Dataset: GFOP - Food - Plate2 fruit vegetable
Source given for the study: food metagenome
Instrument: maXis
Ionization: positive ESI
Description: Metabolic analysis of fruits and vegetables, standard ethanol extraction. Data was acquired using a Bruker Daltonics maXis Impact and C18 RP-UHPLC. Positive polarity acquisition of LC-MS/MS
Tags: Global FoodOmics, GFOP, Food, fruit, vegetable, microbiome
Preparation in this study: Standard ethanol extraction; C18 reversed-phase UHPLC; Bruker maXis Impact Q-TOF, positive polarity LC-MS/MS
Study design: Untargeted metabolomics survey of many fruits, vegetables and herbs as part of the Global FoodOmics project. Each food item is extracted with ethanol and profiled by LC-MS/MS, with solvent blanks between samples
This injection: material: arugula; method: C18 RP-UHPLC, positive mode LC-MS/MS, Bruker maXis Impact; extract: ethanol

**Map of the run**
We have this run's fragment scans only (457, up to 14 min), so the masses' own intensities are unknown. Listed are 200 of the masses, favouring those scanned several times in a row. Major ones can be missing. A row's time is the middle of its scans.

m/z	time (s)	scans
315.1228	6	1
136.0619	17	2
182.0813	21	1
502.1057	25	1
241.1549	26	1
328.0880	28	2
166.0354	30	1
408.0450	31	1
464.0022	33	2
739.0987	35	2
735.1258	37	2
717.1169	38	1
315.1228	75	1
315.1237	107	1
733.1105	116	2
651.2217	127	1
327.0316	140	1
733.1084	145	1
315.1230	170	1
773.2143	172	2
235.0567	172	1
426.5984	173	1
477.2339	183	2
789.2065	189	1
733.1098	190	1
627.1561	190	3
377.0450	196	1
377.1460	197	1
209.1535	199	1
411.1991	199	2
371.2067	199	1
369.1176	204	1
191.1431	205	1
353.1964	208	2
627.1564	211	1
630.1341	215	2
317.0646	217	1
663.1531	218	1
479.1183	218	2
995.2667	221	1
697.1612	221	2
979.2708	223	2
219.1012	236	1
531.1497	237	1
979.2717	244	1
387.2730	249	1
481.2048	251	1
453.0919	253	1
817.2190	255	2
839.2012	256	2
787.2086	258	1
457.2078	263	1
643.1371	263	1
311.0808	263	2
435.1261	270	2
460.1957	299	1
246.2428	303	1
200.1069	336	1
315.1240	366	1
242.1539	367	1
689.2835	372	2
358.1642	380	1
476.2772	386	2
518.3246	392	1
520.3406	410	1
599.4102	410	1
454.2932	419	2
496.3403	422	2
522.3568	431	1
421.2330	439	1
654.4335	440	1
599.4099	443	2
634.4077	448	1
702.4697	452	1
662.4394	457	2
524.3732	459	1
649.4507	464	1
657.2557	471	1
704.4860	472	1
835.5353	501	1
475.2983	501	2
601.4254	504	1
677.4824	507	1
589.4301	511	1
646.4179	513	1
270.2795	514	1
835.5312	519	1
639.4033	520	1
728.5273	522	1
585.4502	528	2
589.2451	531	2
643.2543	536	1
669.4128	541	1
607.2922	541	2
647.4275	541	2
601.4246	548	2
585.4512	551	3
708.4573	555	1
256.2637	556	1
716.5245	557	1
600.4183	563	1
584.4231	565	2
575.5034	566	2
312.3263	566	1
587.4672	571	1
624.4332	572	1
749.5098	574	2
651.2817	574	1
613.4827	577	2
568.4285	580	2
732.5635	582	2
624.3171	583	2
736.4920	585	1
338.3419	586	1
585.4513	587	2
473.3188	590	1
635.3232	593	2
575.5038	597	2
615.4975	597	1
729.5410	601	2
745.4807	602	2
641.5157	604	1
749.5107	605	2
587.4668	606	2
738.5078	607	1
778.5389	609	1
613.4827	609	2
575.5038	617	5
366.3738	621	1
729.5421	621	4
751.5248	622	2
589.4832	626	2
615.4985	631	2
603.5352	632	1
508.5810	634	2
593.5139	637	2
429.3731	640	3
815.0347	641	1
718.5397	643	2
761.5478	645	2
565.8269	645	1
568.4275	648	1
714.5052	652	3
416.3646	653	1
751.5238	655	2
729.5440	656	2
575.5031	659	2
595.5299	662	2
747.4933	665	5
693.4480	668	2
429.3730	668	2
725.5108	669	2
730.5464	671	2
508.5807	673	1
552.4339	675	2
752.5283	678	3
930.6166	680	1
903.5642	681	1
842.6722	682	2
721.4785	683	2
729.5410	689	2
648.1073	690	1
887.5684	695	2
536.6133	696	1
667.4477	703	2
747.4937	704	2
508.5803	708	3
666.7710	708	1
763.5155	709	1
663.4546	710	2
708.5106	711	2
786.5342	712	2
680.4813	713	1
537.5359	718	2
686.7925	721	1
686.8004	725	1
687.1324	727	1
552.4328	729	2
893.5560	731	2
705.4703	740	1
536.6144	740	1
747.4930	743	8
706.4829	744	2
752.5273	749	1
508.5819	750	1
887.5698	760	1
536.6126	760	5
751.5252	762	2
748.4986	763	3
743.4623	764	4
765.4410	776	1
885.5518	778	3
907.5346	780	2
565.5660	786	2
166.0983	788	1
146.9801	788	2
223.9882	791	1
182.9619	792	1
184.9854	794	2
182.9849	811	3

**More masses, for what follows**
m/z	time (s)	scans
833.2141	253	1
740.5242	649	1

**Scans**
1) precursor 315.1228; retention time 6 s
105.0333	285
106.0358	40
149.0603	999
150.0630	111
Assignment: Likely Diethylene glycol dibenzoate, O=C(OCCOCCOC(=O)c1ccccc1)c1ccccc1 or a close isomer (C18H18O5, [M+H]+). Estimated probability 0.89.
Ranked candidates for C18H18O5 [M+H]+:
Diethylene glycol dibenzoate, O=C(OCCOCCOC(=O)c1ccccc1)c1ccccc1 42%
something else 58%
Assigned peaks:
m/z 105.0333 C7H5O+
m/z 149.0603 C9H9O2+

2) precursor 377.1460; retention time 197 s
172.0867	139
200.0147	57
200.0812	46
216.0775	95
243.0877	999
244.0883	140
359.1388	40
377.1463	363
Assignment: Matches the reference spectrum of Riboflavin. Formula C17H20N4O6, ion [M+H]+, structure Cc1cc2nc3c(=O)[nH]c(=O)nc-3n(CC(O)C(O)C(O)CO)c2cc1C. Isomers are not excluded.
Assigned peaks:
m/z 172.0867 C10H10N3+
m/z 200.0812 C11H10N3O+
m/z 243.0877 C12H11N4O2+ (piece *n1c2nc(=O)[nH]c(=O)c-2nc2cc(C)c(C)cc21)
m/z 377.1463 C17H21N4O6+ (precursor)

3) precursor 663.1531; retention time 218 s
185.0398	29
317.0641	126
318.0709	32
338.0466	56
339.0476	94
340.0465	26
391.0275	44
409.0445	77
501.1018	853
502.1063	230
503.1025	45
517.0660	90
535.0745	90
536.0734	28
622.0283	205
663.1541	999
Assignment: [M+Na]+ of C28H32O17: Isorhamnetin-3,7-di-O-glucoside, COc1cc(-c2oc3cc(OC4OC(CO)C(O)C(O)C4O)cc(O)c3c(=O)c2OC2OC(CO)C(O)C(O)C2O)ccc1O, or an isomer much like it. Estimated probability 0.93.
Ranked candidates for C28H32O17 [M+Na]+:
Isorhamnetin-3,7-di-O-glucoside, COc1cc(-c2oc3cc(OC4OC(CO)C(O)C(O)C4O)cc(O)c3c(=O)c2OC2OC(CO)C(O)C(O)C2O)ccc1O 10%
COc1ccc(-c2cc(=O)c3c(O)c(OC4OC(CO)C(O)C(O)C4O)c(O)c(OC4OC(CO)C(O)C(O)C4O)c3o2)cc1 5%
COc1cc(-c2oc3cc(O)cc(O)c3c(=O)c2OC2OC(CO)C(O)C(O)C2O)ccc1OC1OC(CO)C(O)C(O)C1O 4%
something else 81%
Assigned peaks:
m/z 317.0641 C14H14NaO7+
m/z 339.0476 C16H12NaO7+
m/z 391.0275 C15H12NaO11+
m/z 663.1541 C28H32NaO17+ (precursor)

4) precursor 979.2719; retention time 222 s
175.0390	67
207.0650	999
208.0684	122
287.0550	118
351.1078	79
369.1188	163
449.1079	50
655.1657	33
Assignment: [M+H]+ of C44H50O25; a weak lead is COc1cc(C=CC(=O)OC2C(OC3C(Oc4c(-c5ccc(O)cc5)oc5cc(OC6OC(CO)C(O)C(O)C6O)cc(O)c5c4=O)OC(CO)C(O)C3O)OC(CO)C(O)C2O)cc(OC)c1O or something close to it. Estimated probability 0.53.
Ranked candidates for C44H50O25 [M+H]+:
COc1cc(C=CC(=O)OC2C(OC3C(Oc4c(-c5ccc(O)cc5)oc5cc(OC6OC(CO)C(O)C(O)C6O)cc(O)c5c4=O)OC(CO)C(O)C3O)OC(CO)C(O)C2O)cc(OC)c1O 11%
COc1cc(C=CC(=O)OC2C(Oc3c(-c4ccc(O)cc4)oc4cc(OC5OC(CO)C(O)C(O)C5OC5OC(CO)C(O)C(O)C5O)cc(O)c4c3=O)OC(CO)C(O)C2O)cc(OC)c1O 10%
COc1cc(C=CC(=O)OCC2OC(OC3C(Oc4c(-c5ccc(O)cc5)oc5cc(OC6OC(CO)C(O)C(O)C6O)cc(O)c5c4=O)OC(CO)C(O)C3O)C(O)C(O)C2O)cc(OC)c1O 4%
something else 75%
Assigned peaks:
m/z 175.0390 C10H7O3+
m/z 207.0650 C11H11O4+
m/z 287.0550 C15H11O6+
m/z 351.1078 C17H19O8+
m/z 369.1188 C17H21O9+
m/z 449.1079 C21H21O11+

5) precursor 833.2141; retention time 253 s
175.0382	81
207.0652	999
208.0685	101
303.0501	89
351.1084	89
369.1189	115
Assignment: [M+H]+ of C38H40O21; a weak lead is Quercetin 3-(6'''-sinapylglucosyl)(1->2)-galactoside, COc1cc(C=CC(=O)OCC2OC(OC3C(Oc4c(-c5ccc(O)c(O)c5)oc5cc(O)cc(O)c5c4=O)OC(CO)C(O)C3O)C(O)C(O)C2O)cc(OC)c1O or something close to it. Estimated probability 0.53.
Ranked candidates for C38H40O21 [M+H]+:
Quercetin 3-(6'''-sinapylglucosyl)(1->2)-galactoside, COc1cc(C=CC(=O)OCC2OC(OC3C(Oc4c(-c5ccc(O)c(O)c5)oc5cc(O)cc(O)c5c4=O)OC(CO)C(O)C3O)C(O)C(O)C2O)cc(OC)c1O 22%
COc1cc(C=CC(=O)OC2C(OC3C(Oc4c(-c5ccc(O)c(O)c5)oc5cc(O)cc(O)c5c4=O)OC(CO)C(O)C3O)OC(CO)C(O)C2O)cc(OC)c1O (in silico) 4%
COc1cc(C=CC(=O)OCC2OC(Oc3c(-c4ccc(O)c(O)c4)oc4cc(O)cc(O)c4c3=O)C(OC3OC(CO)C(O)C(O)C3O)C(O)C2O)cc(OC)c1O (in silico) 4%
something else 70%
Assigned peaks:
m/z 175.0382 C10H7O3+
m/z 207.0652 C11H11O4+
m/z 303.0501 C15H11O7+
m/z 351.1084 C17H19O8+
m/z 369.1189 C17H21O9+

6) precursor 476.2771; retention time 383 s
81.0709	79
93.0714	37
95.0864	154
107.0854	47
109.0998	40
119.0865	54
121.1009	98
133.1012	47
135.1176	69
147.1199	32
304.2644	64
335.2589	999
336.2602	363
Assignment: Level 3: LPE 18:3 | C23H42NO7P | [M+H]+.
Assigned peaks:
m/z 95.0864 C7H11+
m/z 107.0854 C8H11+
m/z 119.0865 C9H11+
m/z 121.1009 C9H13+
m/z 133.1012 C10H13+
m/z 135.1176 C10H15+
m/z 304.2644 C20H34NO+
m/z 335.2589 C21H35O3+

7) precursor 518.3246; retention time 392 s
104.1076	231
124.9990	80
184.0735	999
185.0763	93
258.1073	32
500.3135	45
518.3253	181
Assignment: [M+H]+ of LPC 18:3, C26H48NO7P (rule-based lipid annotation).
Assigned peaks:
m/z 104.1076 C5H14NO+
m/z 124.9990 C2H6O4P+
m/z 184.0735 C5H15NO4P+
m/z 500.3135 C26H47NO6P+ (H2O lost)
m/z 518.3253 C26H49NO7P+ (precursor)

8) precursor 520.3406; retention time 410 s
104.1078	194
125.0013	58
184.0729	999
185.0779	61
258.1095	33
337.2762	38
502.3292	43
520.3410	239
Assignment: Fragments are those of a lysophosphatidylcholine. Mass fits LPC 18:2, C26H50NO7P, as [M+H]+. The chain is known only by its carbons and double bonds.
Assigned peaks:
m/z 104.1078 C5H14NO+
m/z 184.0729 C5H15NO4P+
m/z 502.3292 C26H49NO6P+ (H2O lost)
m/z 520.3410 C26H51NO7P+ (precursor)

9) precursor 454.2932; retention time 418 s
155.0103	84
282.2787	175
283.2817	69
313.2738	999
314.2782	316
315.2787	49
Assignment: lysophosphatidylethanolamine; LPE 16:0; C21H44NO7P; [M+H]+. Branching and the place of the chain on the backbone are not determined.
Assigned peaks:
m/z 155.0103 C3H8O5P+
m/z 282.2787 C18H36NO+
m/z 313.2738 C19H37O3+

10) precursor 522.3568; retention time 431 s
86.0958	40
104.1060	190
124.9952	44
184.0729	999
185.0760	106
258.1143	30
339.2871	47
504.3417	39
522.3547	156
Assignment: Lipid: LPC 18:1 (C26H52NO7P, [M+H]+).
Assigned peaks:
m/z 184.0729 C5H15NO4P+
m/z 522.3547 C26H53NO7P+ (precursor)

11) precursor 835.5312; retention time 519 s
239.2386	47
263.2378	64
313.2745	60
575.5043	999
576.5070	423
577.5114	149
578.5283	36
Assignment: A weak lead: PI 34:2, C43H79O13P, [M+H]+. Estimated probability 0.57.
Assigned peaks:
m/z 263.2378 C18H31O+
m/z 313.2745 C19H37O3+
m/z 575.5043 C37H67O4+

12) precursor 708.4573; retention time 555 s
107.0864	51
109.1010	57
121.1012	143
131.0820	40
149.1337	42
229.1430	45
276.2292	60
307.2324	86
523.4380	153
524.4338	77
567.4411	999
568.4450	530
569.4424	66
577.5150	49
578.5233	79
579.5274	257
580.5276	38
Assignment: phosphatidylethanolamine; PE 34:6; C39H66NO8P; [M+H]+.
Assigned peaks:
m/z 107.0864 C8H11+
m/z 109.1010 C8H13+
m/z 121.1012 C9H13+
m/z 229.1430 C12H21O4+
m/z 567.4411 C37H59O4+

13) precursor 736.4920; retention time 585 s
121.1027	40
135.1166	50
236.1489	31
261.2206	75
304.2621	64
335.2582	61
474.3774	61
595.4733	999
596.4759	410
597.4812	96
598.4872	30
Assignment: Fragments are those of a phosphatidylethanolamine. Mass fits PE 36:6, C41H70NO8P, as [M+H]+. Only the total of carbons and double bonds is known.
Assigned peaks:
m/z 135.1166 C10H15+
m/z 261.2206 C18H29O+
m/z 335.2582 C21H35O3+
m/z 595.4733 C39H63O4+

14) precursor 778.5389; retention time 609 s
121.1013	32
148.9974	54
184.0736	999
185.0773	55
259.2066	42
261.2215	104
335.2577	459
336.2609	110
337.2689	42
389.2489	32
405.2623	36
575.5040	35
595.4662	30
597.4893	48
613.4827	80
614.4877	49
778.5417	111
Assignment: Level 3: PC 36:6 | C44H76NO8P | [M+H]+. Sum composition; the individual chains are not resolved.
Assigned peaks:
m/z 184.0736 C5H15NO4P+
m/z 259.2066 C18H27O+
m/z 261.2215 C18H29O+
m/z 335.2577 C21H35O3+
m/z 597.4893 C39H65O4+
m/z 778.5417 C44H77NO8P+ (precursor)

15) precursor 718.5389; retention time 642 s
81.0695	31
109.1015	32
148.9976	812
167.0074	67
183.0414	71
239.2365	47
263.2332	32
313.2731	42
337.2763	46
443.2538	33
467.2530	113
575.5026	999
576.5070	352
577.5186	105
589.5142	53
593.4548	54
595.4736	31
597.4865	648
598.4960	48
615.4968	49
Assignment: [M+NH4]+ of C39H73O8P: 1-palmitoyl-2-linoleoyl-glycero-3-phosphoethanol, CCCCCC=CCC=CCCCCCCCC(=O)OC(COC(=O)CCCCCCCCCCCCCCC)COP(=O)(O)OCC, or an isomer much like it. Estimated probability 0.93.
Ranked candidates for C39H73O8P [M+NH4]+:
1-palmitoyl-2-linoleoyl-glycero-3-phosphoethanol, CCCCCC=CCC=CCCCCCCCC(=O)OC(COC(=O)CCCCCCCCCCCCCCC)COP(=O)(O)OCC 47%
CCCCCC=CCC=CCCCCCCCC(=O)OCC(COP(=O)(O)OCC)OC(=O)CCCCCCCCCCCCCCC 8%
something else 45%
Assigned peaks:
m/z 183.0414 C5H12O5P+
m/z 239.2365 C16H31O+
m/z 313.2731 C19H37O3+
m/z 575.5026 C37H67O4+
m/z 577.5186 C37H69O4+
m/z 593.4548 C32H66O7P+
m/z 597.4865 C32H70O7P+
m/z 598.4960 C35H69NO4P+
m/z 615.4968 C39H67O5+

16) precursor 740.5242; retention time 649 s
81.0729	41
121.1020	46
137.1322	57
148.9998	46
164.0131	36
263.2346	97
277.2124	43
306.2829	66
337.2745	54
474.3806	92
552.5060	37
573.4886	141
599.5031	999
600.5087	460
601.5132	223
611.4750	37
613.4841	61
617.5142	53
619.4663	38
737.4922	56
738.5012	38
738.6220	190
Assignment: [M+H]+ of PE 36:4, C41H74NO8P (rule-based lipid annotation). Sum composition; the individual chains are not resolved.
Assigned peaks:
m/z 121.1020 C9H13+
m/z 137.1322 C10H17+
m/z 148.9998 C4H6O4P+
m/z 337.2745 C21H37O3+
m/z 573.4886 C37H65O4+
m/z 599.5031 C39H67O4+
m/z 613.4841 C39H65O5+
m/z 617.5142 C39H69O5+

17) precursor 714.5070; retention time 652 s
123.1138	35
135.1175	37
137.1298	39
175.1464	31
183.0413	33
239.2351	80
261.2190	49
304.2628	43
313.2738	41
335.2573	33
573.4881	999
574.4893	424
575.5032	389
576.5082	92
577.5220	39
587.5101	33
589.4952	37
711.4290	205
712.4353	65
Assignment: phosphatidylethanolamine; PE 34:3; C39H72NO8P; [M+H]+.
Assigned peaks:
m/z 304.2628 C20H34NO+
m/z 313.2738 C19H37O3+
m/z 573.4881 C37H65O4+
m/z 575.5032 C37H67O4+

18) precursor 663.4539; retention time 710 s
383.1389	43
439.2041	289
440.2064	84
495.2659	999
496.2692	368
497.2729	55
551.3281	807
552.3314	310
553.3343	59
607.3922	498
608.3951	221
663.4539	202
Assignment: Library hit: Tris(2,4-di-tert-butylphenyl)phosphate; C42H63O4P; [M+H]+; CC(C)(C)c1ccc(OP(=O)(Oc2ccc(C(C)(C)C)cc2C(C)(C)C)Oc2ccc(C(C)(C)C)cc2C(C)(C)C)c(C(C)(C)C)c1.
Assigned peaks:
m/z 439.2041 C26H32O4P+
m/z 495.2659 C30H40O4P+
m/z 551.3281 C34H48O4P+
m/z 607.3922 C38H56O4P+ (C4H8 lost)
m/z 663.4539 C42H64O4P+ (precursor)

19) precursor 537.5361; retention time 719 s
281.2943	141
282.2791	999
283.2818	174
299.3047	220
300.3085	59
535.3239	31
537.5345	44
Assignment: [M+H]+ of C34H68N2O2; a weak lead is N-[2-(hexadecanoylamino)ethyl]hexadecanamide, CCCCCCCCCCCCCCCC(=O)NCCNC(=O)CCCCCCCCCCCCCCC or something close to it. Estimated probability 0.68.
Assigned peaks:
m/z 281.2943 C18H37N2+
m/z 282.2791 C18H36NO+
m/z 299.3047 C18H39N2O+
m/z 537.5345 C34H69N2O2+ (precursor)

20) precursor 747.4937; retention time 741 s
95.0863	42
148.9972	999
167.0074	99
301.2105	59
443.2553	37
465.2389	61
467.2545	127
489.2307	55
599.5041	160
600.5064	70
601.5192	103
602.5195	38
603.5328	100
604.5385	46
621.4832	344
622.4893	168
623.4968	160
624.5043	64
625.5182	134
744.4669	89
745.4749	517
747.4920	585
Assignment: [M+Na]+ of C41H73O8P: CCCCCC=CCC=CCCCCCCCC(=O)OCC(COP(=O)(O)OCC)OC(=O)CCCCCCCC=CCC=CCCCCC, or an isomer much like it. Estimated probability 0.94.
Ranked candidates for C41H73O8P [M+Na]+:
CCCCCC=CCC=CCCCCCCCC(=O)OCC(COP(=O)(O)OCC)OC(=O)CCCCCCCC=CCC=CCCCCC 20%
CCCCCC=CCC=CCC=CCC=CCCCC(=O)OC(COC(=O)CCCCCCCCCCCCCCC)COP(=O)(O)OCC 9%
CCCCC=CCC=CCCCCCCCC(=O)OCC(COP(=O)(O)OCC)OC(=O)CCCCCCCC=CCC=CCCCCCC 3%
something else 68%
Assigned peaks:
m/z 95.0863 C7H11+
m/z 148.9972 C2H7NaO4P+
m/z 167.0074 C2H9NaO5P+
m/z 599.5041 C39H67O4+
m/z 625.5182 C39H70NaO4+
m/z 747.4920 C41H73NaO8P+ (precursor)

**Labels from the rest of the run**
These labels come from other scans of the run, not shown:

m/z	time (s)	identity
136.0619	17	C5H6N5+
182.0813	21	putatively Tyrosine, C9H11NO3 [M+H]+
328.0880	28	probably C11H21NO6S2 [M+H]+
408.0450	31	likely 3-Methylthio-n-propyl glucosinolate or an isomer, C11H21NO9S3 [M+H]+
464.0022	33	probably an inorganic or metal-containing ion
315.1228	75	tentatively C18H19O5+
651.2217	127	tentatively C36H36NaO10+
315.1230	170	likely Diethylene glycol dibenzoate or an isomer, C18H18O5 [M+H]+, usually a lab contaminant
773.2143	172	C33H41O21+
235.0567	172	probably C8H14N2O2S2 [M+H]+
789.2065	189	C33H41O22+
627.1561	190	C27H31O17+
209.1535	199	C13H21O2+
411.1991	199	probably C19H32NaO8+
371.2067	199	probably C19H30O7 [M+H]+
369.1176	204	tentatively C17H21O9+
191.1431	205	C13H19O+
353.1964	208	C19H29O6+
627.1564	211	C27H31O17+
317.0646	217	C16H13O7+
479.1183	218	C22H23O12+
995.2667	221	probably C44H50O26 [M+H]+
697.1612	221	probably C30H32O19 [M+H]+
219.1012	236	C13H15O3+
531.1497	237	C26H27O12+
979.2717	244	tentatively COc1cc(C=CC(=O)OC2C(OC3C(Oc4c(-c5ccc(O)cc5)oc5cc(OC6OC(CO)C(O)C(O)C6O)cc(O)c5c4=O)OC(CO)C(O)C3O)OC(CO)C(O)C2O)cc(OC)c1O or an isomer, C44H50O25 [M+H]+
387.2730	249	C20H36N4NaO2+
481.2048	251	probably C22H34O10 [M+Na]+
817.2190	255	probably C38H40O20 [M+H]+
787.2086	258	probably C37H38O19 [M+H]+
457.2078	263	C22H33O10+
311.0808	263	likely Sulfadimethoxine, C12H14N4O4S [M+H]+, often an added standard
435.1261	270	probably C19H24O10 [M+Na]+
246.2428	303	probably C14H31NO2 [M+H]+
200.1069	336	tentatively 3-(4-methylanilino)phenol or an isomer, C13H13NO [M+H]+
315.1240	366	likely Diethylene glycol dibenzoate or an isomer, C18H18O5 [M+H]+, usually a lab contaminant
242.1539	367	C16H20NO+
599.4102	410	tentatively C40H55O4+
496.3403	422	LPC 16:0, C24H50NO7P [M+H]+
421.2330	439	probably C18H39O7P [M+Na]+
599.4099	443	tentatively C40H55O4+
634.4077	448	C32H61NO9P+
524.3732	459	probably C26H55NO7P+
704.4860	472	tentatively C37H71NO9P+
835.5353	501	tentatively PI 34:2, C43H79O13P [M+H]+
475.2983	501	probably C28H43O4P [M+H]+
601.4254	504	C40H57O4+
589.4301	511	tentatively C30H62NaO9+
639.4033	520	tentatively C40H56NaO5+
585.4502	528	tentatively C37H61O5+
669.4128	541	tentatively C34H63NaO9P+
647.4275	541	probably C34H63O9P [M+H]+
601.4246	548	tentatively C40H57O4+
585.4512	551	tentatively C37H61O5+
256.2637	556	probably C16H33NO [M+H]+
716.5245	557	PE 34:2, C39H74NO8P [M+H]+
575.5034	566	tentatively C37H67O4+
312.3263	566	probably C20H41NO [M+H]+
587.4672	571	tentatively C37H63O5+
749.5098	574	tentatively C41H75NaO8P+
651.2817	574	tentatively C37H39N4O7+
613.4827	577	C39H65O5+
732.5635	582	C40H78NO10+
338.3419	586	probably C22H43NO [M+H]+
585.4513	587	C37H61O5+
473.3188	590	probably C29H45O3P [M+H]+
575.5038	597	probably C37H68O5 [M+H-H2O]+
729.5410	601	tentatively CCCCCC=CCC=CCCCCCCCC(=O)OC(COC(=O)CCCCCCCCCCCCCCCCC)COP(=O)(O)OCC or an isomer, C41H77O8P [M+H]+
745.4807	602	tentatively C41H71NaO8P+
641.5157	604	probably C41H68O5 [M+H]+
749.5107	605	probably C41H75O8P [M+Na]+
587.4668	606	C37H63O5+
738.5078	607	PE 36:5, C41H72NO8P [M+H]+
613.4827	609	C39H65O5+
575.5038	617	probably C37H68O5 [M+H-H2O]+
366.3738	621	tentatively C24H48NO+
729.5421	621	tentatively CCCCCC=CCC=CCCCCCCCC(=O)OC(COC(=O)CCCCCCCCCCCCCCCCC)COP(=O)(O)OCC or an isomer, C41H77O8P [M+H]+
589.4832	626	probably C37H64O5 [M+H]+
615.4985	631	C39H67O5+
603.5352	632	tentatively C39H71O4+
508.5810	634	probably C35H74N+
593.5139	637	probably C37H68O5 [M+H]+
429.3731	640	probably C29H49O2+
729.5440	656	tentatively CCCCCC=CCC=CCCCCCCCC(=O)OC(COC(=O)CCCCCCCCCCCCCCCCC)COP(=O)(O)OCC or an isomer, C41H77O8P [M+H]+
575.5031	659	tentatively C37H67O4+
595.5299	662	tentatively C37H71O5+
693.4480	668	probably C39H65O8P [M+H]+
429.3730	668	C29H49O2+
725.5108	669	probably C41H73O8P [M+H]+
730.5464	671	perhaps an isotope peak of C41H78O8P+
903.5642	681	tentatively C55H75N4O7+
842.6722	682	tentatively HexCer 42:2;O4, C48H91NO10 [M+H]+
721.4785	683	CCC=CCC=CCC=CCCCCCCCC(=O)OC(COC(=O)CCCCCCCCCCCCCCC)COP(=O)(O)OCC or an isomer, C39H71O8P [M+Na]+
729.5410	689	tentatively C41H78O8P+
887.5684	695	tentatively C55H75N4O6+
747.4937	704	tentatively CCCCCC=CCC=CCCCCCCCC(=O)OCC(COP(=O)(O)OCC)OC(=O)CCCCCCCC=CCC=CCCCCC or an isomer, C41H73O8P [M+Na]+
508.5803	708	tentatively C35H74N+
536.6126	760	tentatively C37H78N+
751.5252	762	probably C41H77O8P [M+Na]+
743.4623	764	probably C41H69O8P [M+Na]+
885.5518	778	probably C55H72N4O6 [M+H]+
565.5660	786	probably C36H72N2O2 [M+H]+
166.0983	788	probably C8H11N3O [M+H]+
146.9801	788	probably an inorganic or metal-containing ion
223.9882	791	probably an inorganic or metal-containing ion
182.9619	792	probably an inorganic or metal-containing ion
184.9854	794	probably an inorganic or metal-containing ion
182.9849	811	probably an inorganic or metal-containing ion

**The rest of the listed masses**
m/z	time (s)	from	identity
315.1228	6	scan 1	likely Diethylene glycol dibenzoate or an isomer, C18H18O5 [M+H]+, usually a lab contaminant
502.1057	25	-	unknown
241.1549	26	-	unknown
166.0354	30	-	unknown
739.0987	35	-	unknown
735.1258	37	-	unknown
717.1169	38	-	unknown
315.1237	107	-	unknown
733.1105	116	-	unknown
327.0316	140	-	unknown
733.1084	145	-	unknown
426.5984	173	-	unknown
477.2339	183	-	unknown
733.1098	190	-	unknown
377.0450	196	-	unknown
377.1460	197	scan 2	putatively Riboflavin, C17H20N4O6 [M+H]+
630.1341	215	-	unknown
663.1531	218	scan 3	Isorhamnetin-3,7-di-O-glucoside or an isomer, C28H32O17 [M+Na]+
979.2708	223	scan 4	tentatively COc1cc(C=CC(=O)OC2C(OC3C(Oc4c(-c5ccc(O)cc5)oc5cc(OC6OC(CO)C(O)C(O)C6O)cc(O)c5c4=O)OC(CO)C(O)C3O)OC(CO)C(O)C2O)cc(OC)c1O or an isomer, C44H50O25 [M+H]+
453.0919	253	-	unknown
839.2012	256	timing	probably [M+Na]+ of the molecule that gives 817.2190 (C38H40O20)
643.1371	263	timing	probably [2M+Na]+ of the molecule that gives 311.0808 (likely Sulfadimethoxine), often an added standard
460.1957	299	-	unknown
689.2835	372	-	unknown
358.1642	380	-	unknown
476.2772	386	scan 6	LPE 18:3, C23H42NO7P [M+H]+
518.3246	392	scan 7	LPC 18:3, C26H48NO7P [M+H]+
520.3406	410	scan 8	LPC 18:2, C26H50NO7P [M+H]+
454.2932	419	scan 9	LPE 16:0, C21H44NO7P [M+H]+
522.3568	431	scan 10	LPC 18:1, C26H52NO7P [M+H]+
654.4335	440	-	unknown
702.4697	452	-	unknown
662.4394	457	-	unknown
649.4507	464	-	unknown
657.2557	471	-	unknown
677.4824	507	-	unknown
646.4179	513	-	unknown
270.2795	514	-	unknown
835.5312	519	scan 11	tentatively PI 34:2, C43H79O13P [M+H]+
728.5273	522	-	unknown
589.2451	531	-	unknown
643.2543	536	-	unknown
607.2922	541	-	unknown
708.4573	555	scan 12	PE 34:6, C39H66NO8P [M+H]+
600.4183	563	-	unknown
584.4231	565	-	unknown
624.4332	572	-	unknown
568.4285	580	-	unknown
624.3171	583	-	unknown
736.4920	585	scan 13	PE 36:6, C41H70NO8P [M+H]+
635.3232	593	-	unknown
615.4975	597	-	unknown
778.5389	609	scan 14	PC 36:6, C44H76NO8P [M+H]+
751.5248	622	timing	probably [M+Na]+ of the molecule that gives 729.5421 (C41H77O8P)
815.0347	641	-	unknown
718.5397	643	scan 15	1-palmitoyl-2-linoleoyl-glycero-3-phosphoethanol or an isomer, C39H73O8P [M+NH4]+
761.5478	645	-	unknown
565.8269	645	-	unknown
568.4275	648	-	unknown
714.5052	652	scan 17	PE 34:3, C39H72NO8P [M+H]+
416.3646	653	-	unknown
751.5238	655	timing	probably [M+Na]+ of the molecule that gives 729.5440 (C41H77O8P)
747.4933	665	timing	probably [M+Na]+ of the molecule that gives 725.5108 (C41H73O8P)
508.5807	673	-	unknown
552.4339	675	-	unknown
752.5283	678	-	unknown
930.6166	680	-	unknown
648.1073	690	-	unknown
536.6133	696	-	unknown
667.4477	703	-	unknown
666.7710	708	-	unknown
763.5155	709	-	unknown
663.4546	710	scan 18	putatively Tris(2,4-di-tert-butylphenyl)phosphate, C42H63O4P [M+H]+, usually a lab contaminant
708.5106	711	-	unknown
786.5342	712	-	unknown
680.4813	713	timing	probably [M+NH4]+ of the molecule that gives 663.4546 (putatively Tris(2,4-di-tert-butylphenyl)phosphate), usually a lab contaminant
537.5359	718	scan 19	tentatively N-[2-(hexadecanoylamino)ethyl]hexadecanamide or an isomer, C34H68N2O2 [M+H]+, usually a lab contaminant
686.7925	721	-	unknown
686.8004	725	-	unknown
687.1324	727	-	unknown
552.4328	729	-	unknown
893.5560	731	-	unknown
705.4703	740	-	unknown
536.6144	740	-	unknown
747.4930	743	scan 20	CCCCCC=CCC=CCCCCCCCC(=O)OCC(COP(=O)(O)OCC)OC(=O)CCCCCCCC=CCC=CCCCCC or an isomer, C41H73O8P [M+Na]+
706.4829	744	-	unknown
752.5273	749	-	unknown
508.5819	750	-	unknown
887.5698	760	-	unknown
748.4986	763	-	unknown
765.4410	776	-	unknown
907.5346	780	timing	probably [M+Na]+ of the molecule that gives 885.5518 (C55H72N4O6)
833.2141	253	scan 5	tentatively Quercetin 3-(6'''-sinapylglucosyl)(1->2)-galactoside or an isomer, C38H40O21 [M+H]+
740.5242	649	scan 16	PE 36:4, C41H74NO8P [M+H]+

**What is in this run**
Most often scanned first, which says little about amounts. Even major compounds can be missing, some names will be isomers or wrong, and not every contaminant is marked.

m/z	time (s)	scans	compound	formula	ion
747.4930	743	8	CCCCCC=CCC=CCCCCCCCC(=O)OCC(COP(=O)(O)OCC)OC(=O)CCCCCCCC=CCC=CCCCCC or an isomer	C41H73O8P	[M+Na]+
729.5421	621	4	tentatively CCCCCC=CCC=CCCCCCCCC(=O)OC(COC(=O)CCCCCCCCCCCCCCCCC)COP(=O)(O)OCC or an isomer	C41H77O8P	[M+H]+
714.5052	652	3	PE 34:3	C39H72NO8P	[M+H]+
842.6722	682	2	tentatively HexCer 42:2;O4	C48H91NO10	[M+H]+
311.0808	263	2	likely Sulfadimethoxine, often an added standard	C12H14N4O4S	[M+H]+
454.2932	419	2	LPE 16:0	C21H44NO7P	[M+H]+
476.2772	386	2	LPE 18:3	C23H42NO7P	[M+H]+
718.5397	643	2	1-palmitoyl-2-linoleoyl-glycero-3-phosphoethanol or an isomer	C39H73O8P	[M+NH4]+
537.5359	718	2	tentatively N-[2-(hexadecanoylamino)ethyl]hexadecanamide or an isomer, usually a lab contaminant	C34H68N2O2	[M+H]+
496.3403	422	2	LPC 16:0	C24H50NO7P	[M+H]+
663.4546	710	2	putatively Tris(2,4-di-tert-butylphenyl)phosphate, usually a lab contaminant	C42H63O4P	[M+H]+
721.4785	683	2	CCC=CCC=CCC=CCCCCCCCC(=O)OC(COC(=O)CCCCCCCCCCCCCCC)COP(=O)(O)OCC or an isomer	C39H71O8P	[M+Na]+
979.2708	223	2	tentatively COc1cc(C=CC(=O)OC2C(OC3C(Oc4c(-c5ccc(O)cc5)oc5cc(OC6OC(CO)C(O)C(O)C6O)cc(O)c5c4=O)OC(CO)C(O)C3O)OC(CO)C(O)C2O)cc(OC)c1O or an isomer	C44H50O25	[M+H]+
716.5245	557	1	PE 34:2	C39H74NO8P	[M+H]+
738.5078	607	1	PE 36:5	C41H72NO8P	[M+H]+
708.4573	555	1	PE 34:6	C39H66NO8P	[M+H]+
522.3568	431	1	LPC 18:1	C26H52NO7P	[M+H]+
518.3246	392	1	LPC 18:3	C26H48NO7P	[M+H]+
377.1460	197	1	putatively Riboflavin	C17H20N4O6	[M+H]+
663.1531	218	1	Isorhamnetin-3,7-di-O-glucoside or an isomer	C28H32O17	[M+Na]+
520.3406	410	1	LPC 18:2	C26H50NO7P	[M+H]+
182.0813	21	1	putatively Tyrosine	C9H11NO3	[M+H]+
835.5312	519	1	tentatively PI 34:2	C43H79O13P	[M+H]+
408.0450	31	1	likely 3-Methylthio-n-propyl glucosinolate or an isomer	C11H21NO9S3	[M+H]+
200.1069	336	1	tentatively 3-(4-methylanilino)phenol or an isomer	C13H13NO	[M+H]+
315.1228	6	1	likely Diethylene glycol dibenzoate or an isomer, usually a lab contaminant	C18H18O5	[M+H]+
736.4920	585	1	PE 36:6	C41H70NO8P	[M+H]+
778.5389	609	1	PC 36:6	C44H76NO8P	[M+H]+
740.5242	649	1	PE 36:4	C41H74NO8P	[M+H]+
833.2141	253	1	tentatively Quercetin 3-(6'''-sinapylglucosyl)(1->2)-galactoside or an isomer	C38H40O21	[M+H]+